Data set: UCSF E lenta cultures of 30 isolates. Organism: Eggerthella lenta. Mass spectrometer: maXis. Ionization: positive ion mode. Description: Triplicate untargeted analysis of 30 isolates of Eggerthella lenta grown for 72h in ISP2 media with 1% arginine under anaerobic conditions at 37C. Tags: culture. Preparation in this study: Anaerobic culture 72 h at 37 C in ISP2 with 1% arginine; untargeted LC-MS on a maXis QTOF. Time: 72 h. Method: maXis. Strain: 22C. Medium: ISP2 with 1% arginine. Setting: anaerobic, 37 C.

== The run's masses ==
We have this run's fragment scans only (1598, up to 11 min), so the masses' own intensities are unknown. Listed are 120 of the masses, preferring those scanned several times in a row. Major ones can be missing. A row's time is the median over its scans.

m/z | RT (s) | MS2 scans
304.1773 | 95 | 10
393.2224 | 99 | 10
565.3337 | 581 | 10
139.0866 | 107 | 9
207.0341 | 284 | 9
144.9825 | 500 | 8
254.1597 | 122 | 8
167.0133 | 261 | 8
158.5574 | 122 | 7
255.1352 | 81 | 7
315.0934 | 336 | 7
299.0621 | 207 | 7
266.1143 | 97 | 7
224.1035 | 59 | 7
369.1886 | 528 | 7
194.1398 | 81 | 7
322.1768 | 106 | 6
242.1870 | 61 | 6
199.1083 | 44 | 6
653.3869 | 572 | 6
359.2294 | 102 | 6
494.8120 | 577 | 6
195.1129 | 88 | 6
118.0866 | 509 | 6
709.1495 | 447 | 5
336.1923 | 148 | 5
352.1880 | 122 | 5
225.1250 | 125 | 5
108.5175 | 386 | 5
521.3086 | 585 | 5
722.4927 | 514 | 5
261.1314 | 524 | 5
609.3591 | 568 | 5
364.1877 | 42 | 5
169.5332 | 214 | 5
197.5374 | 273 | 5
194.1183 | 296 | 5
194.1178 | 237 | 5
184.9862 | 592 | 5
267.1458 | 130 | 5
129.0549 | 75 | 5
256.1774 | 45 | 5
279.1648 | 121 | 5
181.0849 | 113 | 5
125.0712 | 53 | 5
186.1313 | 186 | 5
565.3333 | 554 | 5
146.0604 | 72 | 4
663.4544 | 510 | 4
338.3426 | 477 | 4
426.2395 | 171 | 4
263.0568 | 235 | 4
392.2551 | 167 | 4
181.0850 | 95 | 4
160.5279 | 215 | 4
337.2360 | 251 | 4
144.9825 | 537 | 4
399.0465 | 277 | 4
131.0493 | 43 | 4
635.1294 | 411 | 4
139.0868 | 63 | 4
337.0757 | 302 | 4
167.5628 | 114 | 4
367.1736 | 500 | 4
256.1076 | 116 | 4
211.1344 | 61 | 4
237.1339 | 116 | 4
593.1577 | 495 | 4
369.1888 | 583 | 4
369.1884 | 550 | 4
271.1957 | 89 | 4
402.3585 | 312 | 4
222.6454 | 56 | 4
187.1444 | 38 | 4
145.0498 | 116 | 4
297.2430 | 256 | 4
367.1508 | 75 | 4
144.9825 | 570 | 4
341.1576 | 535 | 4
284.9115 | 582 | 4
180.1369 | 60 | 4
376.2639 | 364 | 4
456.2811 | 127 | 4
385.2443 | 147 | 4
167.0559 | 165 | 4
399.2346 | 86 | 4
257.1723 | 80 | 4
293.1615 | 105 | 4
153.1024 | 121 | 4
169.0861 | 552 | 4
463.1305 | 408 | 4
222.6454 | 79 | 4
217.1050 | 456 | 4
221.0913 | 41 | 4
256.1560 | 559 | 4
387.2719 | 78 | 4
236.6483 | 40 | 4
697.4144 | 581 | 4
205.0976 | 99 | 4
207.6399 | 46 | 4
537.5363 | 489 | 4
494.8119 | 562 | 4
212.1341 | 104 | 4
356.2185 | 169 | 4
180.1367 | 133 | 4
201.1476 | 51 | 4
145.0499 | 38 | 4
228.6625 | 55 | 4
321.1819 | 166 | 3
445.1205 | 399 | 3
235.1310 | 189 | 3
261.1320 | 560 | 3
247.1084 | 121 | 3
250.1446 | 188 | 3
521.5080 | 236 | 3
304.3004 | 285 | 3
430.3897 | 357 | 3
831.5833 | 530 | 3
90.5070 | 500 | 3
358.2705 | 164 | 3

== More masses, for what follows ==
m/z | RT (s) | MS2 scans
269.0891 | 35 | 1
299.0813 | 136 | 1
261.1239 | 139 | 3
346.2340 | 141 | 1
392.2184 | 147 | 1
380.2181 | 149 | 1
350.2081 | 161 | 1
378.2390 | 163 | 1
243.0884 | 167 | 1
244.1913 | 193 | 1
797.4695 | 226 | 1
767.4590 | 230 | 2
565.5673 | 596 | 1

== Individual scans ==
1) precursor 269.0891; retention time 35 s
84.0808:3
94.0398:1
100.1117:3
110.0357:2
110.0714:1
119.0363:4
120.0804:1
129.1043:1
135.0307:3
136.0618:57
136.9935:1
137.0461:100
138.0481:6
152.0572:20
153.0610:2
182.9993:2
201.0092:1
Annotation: Mass differences fit C5H8O4 to 137.0461. Likely Inosine, O=c1nc[nH]c2c1ncn2C1OC(CO)C(O)C1O (C10H12N4O5, [M+H]+). Class: Purine nucleosides.
Candidates for C10H12N4O5 [M+H]+, with the chance of each:
  Inosine, O=c1nc[nH]c2c1ncn2C1OC(CO)C(O)C1O 0.89
  none of these 0.11

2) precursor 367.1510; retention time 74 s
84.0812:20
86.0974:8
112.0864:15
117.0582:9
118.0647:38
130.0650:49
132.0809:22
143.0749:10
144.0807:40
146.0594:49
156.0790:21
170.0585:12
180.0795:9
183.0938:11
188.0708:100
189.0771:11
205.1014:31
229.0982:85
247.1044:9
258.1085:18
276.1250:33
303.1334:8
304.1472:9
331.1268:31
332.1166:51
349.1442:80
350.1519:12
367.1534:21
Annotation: [M+H]+ of C17H22N2O7; probably 1-beta-D-Glucopyranosyl-L-tryptophan, NC(Cc1cn(C2OC(CO)C(O)C(O)C2O)c2ccccc12)C(=O)O or a near isomer.
Candidates for C17H22N2O7 [M+H]+, with the chance of each:
  1-beta-D-Glucopyranosyl-L-tryptophan, NC(Cc1cn(C2OC(CO)C(O)C(O)C2O)c2ccccc12)C(=O)O 0.19
  Tryptophan 2-C-mannoside, NC(Cc1c(C2OC(CO)C(O)C(O)C2O)[nH]c2ccccc12)C(=O)O 0.11
  none of these 0.70

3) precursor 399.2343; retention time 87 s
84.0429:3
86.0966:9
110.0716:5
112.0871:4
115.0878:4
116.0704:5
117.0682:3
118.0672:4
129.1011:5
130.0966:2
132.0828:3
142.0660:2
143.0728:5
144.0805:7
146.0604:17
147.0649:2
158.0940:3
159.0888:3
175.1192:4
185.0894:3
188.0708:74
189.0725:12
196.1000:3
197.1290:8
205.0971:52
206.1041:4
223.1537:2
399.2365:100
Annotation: Tentatively Pyroglutamylisoleucylarginine, CCC(C)C(NC(=O)C1CCC(=O)N1)C(=O)NC(CCCN=C(N)N)C(=O)O or a related isomer (C17H30N6O5, [M+H]+).

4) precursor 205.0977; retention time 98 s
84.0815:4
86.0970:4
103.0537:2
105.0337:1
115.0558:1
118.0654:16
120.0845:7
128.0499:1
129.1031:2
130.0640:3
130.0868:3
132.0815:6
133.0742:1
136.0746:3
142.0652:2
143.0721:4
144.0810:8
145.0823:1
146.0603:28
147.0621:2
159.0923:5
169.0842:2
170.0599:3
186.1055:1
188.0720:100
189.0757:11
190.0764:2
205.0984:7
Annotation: [M+H]+, C11H12N2O2, NC(Cc1c[nH]c2ccccc12)C(=O)O, Tryptophan [level 2] The isomer O=C(O)CNCc1c[nH]c2ccccc12 fits about as well. Belongs to Organoheterocyclic compounds / Indoles and derivatives.

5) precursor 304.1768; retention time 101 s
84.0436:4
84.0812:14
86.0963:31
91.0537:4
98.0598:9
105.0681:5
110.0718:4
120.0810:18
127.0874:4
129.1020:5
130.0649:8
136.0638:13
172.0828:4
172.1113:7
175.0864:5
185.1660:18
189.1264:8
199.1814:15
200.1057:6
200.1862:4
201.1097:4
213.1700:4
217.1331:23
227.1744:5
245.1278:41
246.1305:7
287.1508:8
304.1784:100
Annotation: Mass differences fit NH3 to 287.1508. Ion C15H22N5O2+, likely [M+H]+ of C15H21N5O2; structure open.
Candidates for C15H21N5O2 [M+H]+, with the chance of each:
  N=C(N)NCCCC1NC(=O)C(Cc2ccccc2)NC1=O 0.41
  none of these 0.59

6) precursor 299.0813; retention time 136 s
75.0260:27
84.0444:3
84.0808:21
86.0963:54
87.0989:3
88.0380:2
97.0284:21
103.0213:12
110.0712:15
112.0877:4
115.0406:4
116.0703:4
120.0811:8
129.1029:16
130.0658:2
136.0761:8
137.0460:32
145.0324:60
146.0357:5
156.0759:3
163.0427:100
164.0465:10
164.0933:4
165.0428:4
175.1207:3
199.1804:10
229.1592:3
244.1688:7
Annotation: Likely 5'-Methylthioinosine, CSCC1OC(n2cnc3c(=O)[nH]cnc32)C(O)C1O (C11H14N4O4S, [M+H]+).
Candidates for C11H14N4O4S [M+H]+, with the chance of each:
  5'-Methylthioinosine, CSCC1OC(n2cnc3c(=O)[nH]cnc32)C(O)C1O 0.75
  none of these 0.25

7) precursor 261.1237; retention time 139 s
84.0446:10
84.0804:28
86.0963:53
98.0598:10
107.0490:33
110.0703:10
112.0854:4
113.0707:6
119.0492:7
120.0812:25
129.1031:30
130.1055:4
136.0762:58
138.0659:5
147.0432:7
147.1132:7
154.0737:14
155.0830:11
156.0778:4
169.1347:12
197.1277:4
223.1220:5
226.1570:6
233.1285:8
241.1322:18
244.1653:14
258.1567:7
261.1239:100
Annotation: Mass differences fit CO to 233.1285. Tentatively cyclo(tyrosyl-prolyl), O=C1NC(Cc2ccc(O)cc2)C(=O)N2CCCC12 or a related isomer (C14H16N2O3, [M+H]+). Class: Carboxylic acids and derivatives.

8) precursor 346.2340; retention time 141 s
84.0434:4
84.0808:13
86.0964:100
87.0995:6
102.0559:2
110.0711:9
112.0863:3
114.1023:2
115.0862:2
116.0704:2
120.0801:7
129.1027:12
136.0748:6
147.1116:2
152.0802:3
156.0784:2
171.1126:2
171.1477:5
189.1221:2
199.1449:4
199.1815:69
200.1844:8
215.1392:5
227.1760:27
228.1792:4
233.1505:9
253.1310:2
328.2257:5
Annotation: Tentatively Leu-Leu-Thr, CC(C)CC(N)C(=O)NC(CC(C)C)C(=O)NC(C(=O)O)C(C)O or a related isomer (C16H31N3O5, [M+H]+). Class: Polypeptides.

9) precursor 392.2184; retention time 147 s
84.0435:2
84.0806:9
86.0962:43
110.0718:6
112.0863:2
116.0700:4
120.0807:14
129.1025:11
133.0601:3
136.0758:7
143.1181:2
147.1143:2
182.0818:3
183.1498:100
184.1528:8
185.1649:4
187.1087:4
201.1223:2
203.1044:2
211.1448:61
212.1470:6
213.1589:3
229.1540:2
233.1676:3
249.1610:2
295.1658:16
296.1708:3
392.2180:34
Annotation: Tentatively Pro-Leu-Tyr, CC(C)CC(NC(=O)C1CCCN1)C(=O)NC(Cc1ccc(O)cc1)C(=O)O or a related isomer (C20H29N3O5, [M+H]+).
Candidates for C20H29N3O5 [M+H]+, with the chance of each:
  Pro-Leu-Tyr, CC(C)CC(NC(=O)C1CCCN1)C(=O)NC(Cc1ccc(O)cc1)C(=O)O 0.13
  Pro-Ile-Tyr, CCC(C)C(NC(=O)C1CCCN1)C(=O)NC(Cc1ccc(O)cc1)C(=O)O 0.07
  none of these 0.80

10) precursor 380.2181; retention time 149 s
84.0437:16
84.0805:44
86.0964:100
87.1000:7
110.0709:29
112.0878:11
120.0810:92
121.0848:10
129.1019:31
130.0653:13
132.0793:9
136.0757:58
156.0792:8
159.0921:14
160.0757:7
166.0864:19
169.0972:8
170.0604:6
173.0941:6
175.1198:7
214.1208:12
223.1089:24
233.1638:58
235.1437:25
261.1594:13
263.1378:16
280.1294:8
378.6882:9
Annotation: Tentatively Leu-Phe-Thr, CC(C)CC(N)C(=O)NC(Cc1ccccc1)C(=O)NC(C(=O)O)C(C)O or a related isomer (C19H29N3O5, [M+H]+).
Candidates for C19H29N3O5 [M+H]+, with the chance of each:
  Leu-Phe-Thr, CC(C)CC(N)C(=O)NC(Cc1ccccc1)C(=O)NC(C(=O)O)C(C)O 0.10
  none of these 0.90

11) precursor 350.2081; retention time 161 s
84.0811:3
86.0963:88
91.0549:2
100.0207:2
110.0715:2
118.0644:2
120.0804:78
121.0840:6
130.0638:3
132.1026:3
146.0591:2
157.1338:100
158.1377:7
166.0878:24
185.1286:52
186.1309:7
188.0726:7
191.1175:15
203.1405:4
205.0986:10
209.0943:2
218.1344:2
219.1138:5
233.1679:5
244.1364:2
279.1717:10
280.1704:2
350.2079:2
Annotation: Tentatively Ala-Leu-Phe, CC(C)CC(NC(=O)C(C)N)C(=O)NC(Cc1ccccc1)C(=O)O or a related isomer (C18H27N3O4, [M+H]+). Class: Polypeptides.
Candidates for C18H27N3O4 [M+H]+, with the chance of each:
  Ala-Leu-Phe, CC(C)CC(NC(=O)C(C)N)C(=O)NC(Cc1ccccc1)C(=O)O 0.40
  Ala-Ile-Phe, CCC(C)C(NC(=O)C(C)N)C(=O)NC(Cc1ccccc1)C(=O)O 0.04
  Ala-Phe-Leu, CC(C)CC(NC(=O)C(Cc1ccccc1)NC(=O)C(C)N)C(=O)O 0.03
  none of these 0.53

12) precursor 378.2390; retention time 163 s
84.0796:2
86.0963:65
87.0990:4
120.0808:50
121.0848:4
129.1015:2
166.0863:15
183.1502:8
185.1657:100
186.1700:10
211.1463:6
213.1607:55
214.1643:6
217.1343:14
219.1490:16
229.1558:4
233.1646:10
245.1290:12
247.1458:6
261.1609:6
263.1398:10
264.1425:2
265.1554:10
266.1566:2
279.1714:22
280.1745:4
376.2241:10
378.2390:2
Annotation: Tentatively Val-Leu-Phe, CC(C)CC(NC(=O)C(N)C(C)C)C(=O)NC(Cc1ccccc1)C(=O)O or a related isomer (C20H31N3O4, [M+H]+).

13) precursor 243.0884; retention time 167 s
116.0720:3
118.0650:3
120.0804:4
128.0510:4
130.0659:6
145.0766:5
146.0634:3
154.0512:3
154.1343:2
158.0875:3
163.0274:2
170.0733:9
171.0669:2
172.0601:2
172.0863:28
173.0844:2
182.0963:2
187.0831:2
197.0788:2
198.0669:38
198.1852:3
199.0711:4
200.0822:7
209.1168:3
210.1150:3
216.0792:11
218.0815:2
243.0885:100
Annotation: Level 3: C12H10N4O2 | [M+H]+ | lumichrome or isomer | Cc1cc2nc3[nH]c(=O)[nH]c(=O)c3nc2cc1C. Compound class: Organoheterocyclic compounds > Pteridines and derivatives.

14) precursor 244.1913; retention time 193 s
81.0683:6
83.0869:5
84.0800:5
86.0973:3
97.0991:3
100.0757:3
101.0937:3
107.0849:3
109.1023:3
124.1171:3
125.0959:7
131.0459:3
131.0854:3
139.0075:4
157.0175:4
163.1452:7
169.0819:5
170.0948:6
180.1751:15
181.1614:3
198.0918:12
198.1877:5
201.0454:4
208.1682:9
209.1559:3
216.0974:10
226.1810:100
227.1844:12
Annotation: Mass differences fit H2O to 226.1810, CH2O2 + H2O to 180.1751. [M+H]+ of C13H25NO3; probably N-Undecanoylglycine, CCCCCCCCCCC(=O)NCC(=O)O or a near isomer. Class: Carboxylic acids and derivatives.

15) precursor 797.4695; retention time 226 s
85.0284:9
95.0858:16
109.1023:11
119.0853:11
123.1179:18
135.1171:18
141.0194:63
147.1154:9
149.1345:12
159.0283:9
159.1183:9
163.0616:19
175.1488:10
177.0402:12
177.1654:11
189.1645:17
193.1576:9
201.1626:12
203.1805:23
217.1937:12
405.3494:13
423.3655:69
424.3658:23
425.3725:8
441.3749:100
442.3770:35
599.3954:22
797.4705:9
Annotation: Tentatively Soyasaponin III, CC1(C)CC(O)C2(C)CCC3(C)C(=CCC4C5(C)CCC(OC6OC(C(=O)O)C(O)C(O)C6OC6OC(CO)C(O)C(O)C6O)C(C)(CO)C5CCC43C)C2C1 or a related isomer (C42H68O14, [M+H]+). Class: Prenol lipids.

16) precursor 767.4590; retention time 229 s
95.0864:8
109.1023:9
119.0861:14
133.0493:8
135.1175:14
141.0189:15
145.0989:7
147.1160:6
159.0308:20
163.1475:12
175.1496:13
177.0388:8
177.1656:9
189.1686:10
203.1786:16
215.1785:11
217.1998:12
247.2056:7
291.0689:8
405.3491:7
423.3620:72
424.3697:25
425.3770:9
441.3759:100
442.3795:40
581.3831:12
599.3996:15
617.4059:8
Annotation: [M+H]+ of C41H66O13; probably Soyasaponin IV, CC1(C)CC(O)C2(C)CCC3(C)C(=CCC4C5(C)CCC(OC6OC(C(=O)O)C(O)C(O)C6OC6OCC(O)C(O)C6O)C(C)(CO)C5CCC43C)C2C1 or a near isomer.
Candidates for C41H66O13 [M+H]+, with the chance of each:
  Soyasaponin IV, CC1(C)CC(O)C2(C)CCC3(C)C(=CCC4C5(C)CCC(OC6OC(C(=O)O)C(O)C(O)C6OC6OCC(O)C(O)C6O)C(C)(CO)C5CCC43C)C2C1 0.30
  CC1(C)CC(O)C2(C)CCC3(C)C(=CCC4C5(C)CCC(OC6OC(C(=O)O)C(O)C(O)C6OC6OC(CO)C(O)C6O)C(C)(CO)C5CCC43C)C2C1 0.05
  none of these 0.65

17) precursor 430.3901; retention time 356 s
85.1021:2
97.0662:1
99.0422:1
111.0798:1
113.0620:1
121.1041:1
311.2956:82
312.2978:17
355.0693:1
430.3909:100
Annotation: Tentatively bis(2-hydroxyethyl)-methyl-(2-octadecanoyloxyethyl)azanium, CCCCCCCCCCCCCCCCCC(=O)OCC[N+](C)(CCO)CCO or a related isomer (C25H52NO4, [M]+).

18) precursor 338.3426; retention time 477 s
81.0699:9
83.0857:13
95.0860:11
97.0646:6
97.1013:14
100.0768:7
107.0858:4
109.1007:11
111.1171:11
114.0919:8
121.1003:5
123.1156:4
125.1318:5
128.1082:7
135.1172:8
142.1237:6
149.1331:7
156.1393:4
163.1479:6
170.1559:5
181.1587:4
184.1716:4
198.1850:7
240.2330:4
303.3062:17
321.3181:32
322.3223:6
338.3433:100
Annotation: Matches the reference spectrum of FA 22:1 amide: C22H43NO, ion [M+H]+. Class: fatty acid amide.

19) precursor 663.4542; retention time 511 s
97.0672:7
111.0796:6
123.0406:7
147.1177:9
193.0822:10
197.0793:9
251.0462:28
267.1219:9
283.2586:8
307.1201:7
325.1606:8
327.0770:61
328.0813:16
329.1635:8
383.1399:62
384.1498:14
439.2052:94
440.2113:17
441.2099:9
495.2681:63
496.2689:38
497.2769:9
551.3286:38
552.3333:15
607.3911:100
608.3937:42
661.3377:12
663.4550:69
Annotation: Formula C42H63O4P, ion [M+H]+. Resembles Tris(2,4-di-tert-butylphenyl)phosphate (CC(C)(C)c1ccc(OP(=O)(Oc2ccc(C(C)(C)C)cc2C(C)(C)C)Oc2ccc(C(C)(C)C)cc2C(C)(C)C)c(C(C)(C)C)c1) but not peak for peak; possibly an isomer. Compound class: Organic acids and derivatives / Organic phosphoric acids and derivatives.

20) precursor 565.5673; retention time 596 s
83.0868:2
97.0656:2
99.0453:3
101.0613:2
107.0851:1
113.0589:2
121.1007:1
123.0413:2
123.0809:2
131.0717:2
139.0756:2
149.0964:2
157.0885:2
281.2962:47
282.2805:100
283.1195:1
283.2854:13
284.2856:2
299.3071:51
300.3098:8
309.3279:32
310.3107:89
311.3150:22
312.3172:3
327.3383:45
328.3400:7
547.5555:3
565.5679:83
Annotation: [M+H]+ of C36H72N2O2; probably N-[2-(hexadecanoylamino)ethyl]octadecanamide, CCCCCCCCCCCCCCCCCC(=O)NCCNC(=O)CCCCCCCCCCCCCCC or a near isomer. Class: Fatty Acyls.

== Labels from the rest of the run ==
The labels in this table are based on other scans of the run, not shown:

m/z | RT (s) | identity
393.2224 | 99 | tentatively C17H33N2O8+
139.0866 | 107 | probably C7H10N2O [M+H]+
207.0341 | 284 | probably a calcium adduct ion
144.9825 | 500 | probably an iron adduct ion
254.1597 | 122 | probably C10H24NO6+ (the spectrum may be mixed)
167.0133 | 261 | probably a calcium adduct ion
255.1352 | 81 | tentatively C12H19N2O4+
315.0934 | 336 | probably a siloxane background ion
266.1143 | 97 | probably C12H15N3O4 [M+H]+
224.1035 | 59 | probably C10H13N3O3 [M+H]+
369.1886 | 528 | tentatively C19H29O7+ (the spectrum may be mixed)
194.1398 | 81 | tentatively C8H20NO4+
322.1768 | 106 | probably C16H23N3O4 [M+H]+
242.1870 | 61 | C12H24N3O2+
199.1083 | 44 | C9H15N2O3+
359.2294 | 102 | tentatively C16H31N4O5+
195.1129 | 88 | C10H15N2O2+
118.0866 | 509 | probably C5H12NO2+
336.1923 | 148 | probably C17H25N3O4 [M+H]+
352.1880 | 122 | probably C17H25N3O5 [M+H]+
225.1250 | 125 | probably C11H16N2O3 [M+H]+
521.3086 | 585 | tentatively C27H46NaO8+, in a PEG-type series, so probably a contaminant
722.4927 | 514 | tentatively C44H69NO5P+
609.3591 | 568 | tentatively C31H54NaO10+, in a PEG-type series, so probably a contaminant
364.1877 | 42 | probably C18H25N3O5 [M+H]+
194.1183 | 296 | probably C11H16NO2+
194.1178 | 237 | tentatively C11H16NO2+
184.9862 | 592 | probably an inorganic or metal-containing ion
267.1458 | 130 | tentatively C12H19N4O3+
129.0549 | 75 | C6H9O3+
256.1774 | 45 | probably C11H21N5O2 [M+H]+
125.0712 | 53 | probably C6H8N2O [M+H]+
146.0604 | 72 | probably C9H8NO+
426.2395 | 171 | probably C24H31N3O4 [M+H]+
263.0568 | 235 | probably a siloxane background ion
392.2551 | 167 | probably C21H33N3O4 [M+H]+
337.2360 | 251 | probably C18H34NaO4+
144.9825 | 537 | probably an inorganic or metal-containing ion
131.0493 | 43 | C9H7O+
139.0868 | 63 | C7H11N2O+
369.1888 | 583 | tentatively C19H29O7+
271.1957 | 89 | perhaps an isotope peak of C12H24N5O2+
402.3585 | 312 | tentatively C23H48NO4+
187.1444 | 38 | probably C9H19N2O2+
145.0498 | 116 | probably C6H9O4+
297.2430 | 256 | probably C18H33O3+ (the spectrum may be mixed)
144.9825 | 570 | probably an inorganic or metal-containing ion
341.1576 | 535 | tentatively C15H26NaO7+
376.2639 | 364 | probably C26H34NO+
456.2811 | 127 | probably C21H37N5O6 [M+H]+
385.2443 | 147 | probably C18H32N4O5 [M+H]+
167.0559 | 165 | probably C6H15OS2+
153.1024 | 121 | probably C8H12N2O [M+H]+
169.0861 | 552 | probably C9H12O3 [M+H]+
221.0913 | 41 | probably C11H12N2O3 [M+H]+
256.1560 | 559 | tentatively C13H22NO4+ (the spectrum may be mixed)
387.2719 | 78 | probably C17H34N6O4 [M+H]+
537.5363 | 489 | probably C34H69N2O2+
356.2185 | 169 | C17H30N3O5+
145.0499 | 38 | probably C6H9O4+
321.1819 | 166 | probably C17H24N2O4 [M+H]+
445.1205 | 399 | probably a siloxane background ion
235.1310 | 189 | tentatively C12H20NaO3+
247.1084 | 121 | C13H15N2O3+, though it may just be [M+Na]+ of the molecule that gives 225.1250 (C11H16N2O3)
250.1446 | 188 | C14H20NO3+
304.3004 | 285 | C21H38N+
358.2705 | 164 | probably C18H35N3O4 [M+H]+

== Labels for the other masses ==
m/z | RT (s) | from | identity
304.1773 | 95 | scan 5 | probably C15H21N5O2 [M+H]+
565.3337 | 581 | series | probably an ethoxylated polymer, one of a series 44.026 Da apart in neutral mass
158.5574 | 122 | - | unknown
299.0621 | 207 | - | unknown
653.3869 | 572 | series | probably an ethoxylated polymer, one of a series 44.026 Da apart in neutral mass
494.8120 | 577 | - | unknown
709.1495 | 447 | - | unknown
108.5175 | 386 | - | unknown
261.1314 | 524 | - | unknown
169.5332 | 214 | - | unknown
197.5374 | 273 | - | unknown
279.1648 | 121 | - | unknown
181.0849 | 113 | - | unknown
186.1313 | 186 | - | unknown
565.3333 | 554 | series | probably an ethoxylated polymer, one of a series 44.026 Da apart in neutral mass
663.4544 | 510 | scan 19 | tentatively Tris(2,4-di-tert-butylphenyl)phosphate or an isomer, C42H63O4P [M+H]+, usually a lab contaminant
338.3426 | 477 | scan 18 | putatively FA 22:1 amide, C22H43NO [M+H]+, usually a lab contaminant
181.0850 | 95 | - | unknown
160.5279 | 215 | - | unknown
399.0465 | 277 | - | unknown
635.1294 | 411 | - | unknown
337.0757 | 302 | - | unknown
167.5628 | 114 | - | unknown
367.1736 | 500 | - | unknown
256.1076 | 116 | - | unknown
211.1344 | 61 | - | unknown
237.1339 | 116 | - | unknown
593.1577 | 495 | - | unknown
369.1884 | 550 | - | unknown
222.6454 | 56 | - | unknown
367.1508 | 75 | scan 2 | likely 1-beta-D-Glucopyranosyl-L-tryptophan or an isomer, C17H22N2O7 [M+H]+
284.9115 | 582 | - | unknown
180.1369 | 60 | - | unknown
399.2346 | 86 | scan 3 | tentatively Pyroglutamylisoleucylarginine or an isomer, C17H30N6O5 [M+H]+
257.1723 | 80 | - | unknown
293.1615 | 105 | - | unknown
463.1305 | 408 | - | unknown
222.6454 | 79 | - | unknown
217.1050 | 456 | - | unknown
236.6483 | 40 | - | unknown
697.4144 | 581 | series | probably an ethoxylated polymer, one of a series 44.026 Da apart in neutral mass
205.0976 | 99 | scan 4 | putatively Tryptophan or an isomer, C11H12N2O2 [M+H]+
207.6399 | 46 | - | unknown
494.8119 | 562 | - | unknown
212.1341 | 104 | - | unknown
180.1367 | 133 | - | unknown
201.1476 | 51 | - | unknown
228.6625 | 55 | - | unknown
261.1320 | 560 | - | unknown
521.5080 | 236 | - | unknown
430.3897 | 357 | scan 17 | tentatively bis(2-hydroxyethyl)-methyl-(2-octadecanoyloxyethyl)azanium or an isomer, C25H52NO4 [M]+, usually a lab contaminant
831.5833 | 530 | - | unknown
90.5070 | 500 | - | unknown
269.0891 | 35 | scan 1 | likely Inosine, C10H12N4O5 [M+H]+
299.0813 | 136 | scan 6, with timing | likely 5'-Methylthioinosine, C11H14N4O4S [M+H]+, though it may just be [M+K]+ of the molecule that gives 261.1239 (tentatively cyclo(tyrosyl-prolyl) or an isomer)
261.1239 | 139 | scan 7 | tentatively cyclo(tyrosyl-prolyl) or an isomer, C14H16N2O3 [M+H]+
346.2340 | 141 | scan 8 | tentatively Leu-Leu-Thr or an isomer, C16H31N3O5 [M+H]+
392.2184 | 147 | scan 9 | tentatively Pro-Leu-Tyr or an isomer, C20H29N3O5 [M+H]+
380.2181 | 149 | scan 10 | tentatively Leu-Phe-Thr or an isomer, C19H29N3O5 [M+H]+
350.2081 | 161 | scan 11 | tentatively Ala-Leu-Phe or an isomer, C18H27N3O4 [M+H]+
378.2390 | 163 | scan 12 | tentatively Val-Leu-Phe or an isomer, C20H31N3O4 [M+H]+
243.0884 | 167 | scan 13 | tentatively lumichrome or an isomer, C12H10N4O2 [M+H]+
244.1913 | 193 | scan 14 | likely N-Undecanoylglycine or an isomer, C13H25NO3 [M+H]+
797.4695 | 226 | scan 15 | tentatively Soyasaponin III or an isomer, C42H68O14 [M+H]+
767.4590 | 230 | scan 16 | likely Soyasaponin IV or an isomer, C41H66O13 [M+H]+
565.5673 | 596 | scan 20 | likely N-[2-(hexadecanoylamino)ethyl]octadecanamide or an isomer, C36H72N2O2 [M+H]+, usually a lab contaminant

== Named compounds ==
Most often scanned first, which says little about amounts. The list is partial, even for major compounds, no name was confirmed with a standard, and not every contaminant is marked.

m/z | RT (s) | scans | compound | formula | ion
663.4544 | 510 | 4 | tentatively Tris(2,4-di-tert-butylphenyl)phosphate or an isomer, usually a lab contaminant | C42H63O4P | [M+H]+
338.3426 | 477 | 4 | putatively FA 22:1 amide, usually a lab contaminant | C22H43NO | [M+H]+
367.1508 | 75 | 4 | likely 1-beta-D-Glucopyranosyl-L-tryptophan or an isomer | C17H22N2O7 | [M+H]+
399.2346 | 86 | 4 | tentatively Pyroglutamylisoleucylarginine or an isomer | C17H30N6O5 | [M+H]+
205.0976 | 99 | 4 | putatively Tryptophan or an isomer | C11H12N2O2 | [M+H]+
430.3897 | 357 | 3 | tentatively bis(2-hydroxyethyl)-methyl-(2-octadecanoyloxyethyl)azanium or an isomer, usually a lab contaminant | C25H52NO4 | [M]+
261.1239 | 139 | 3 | tentatively cyclo(tyrosyl-prolyl) or an isomer | C14H16N2O3 | [M+H]+
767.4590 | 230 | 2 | likely Soyasaponin IV or an isomer | C41H66O13 | [M+H]+
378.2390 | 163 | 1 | tentatively Val-Leu-Phe or an isomer | C20H31N3O4 | [M+H]+
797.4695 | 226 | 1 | tentatively Soyasaponin III or an isomer | C42H68O14 | [M+H]+
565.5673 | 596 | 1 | likely N-[2-(hexadecanoylamino)ethyl]octadecanamide or an isomer, usually a lab contaminant | C36H72N2O2 | [M+H]+
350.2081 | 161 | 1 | tentatively Ala-Leu-Phe or an isomer | C18H27N3O4 | [M+H]+
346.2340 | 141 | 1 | tentatively Leu-Leu-Thr or an isomer | C16H31N3O5 | [M+H]+
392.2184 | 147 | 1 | tentatively Pro-Leu-Tyr or an isomer | C20H29N3O5 | [M+H]+
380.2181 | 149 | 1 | tentatively Leu-Phe-Thr or an isomer | C19H29N3O5 | [M+H]+
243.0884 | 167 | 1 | tentatively lumichrome or an isomer | C12H10N4O2 | [M+H]+
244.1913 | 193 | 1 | likely N-Undecanoylglycine or an isomer | C13H25NO3 | [M+H]+
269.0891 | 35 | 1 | likely Inosine | C10H12N4O5 | [M+H]+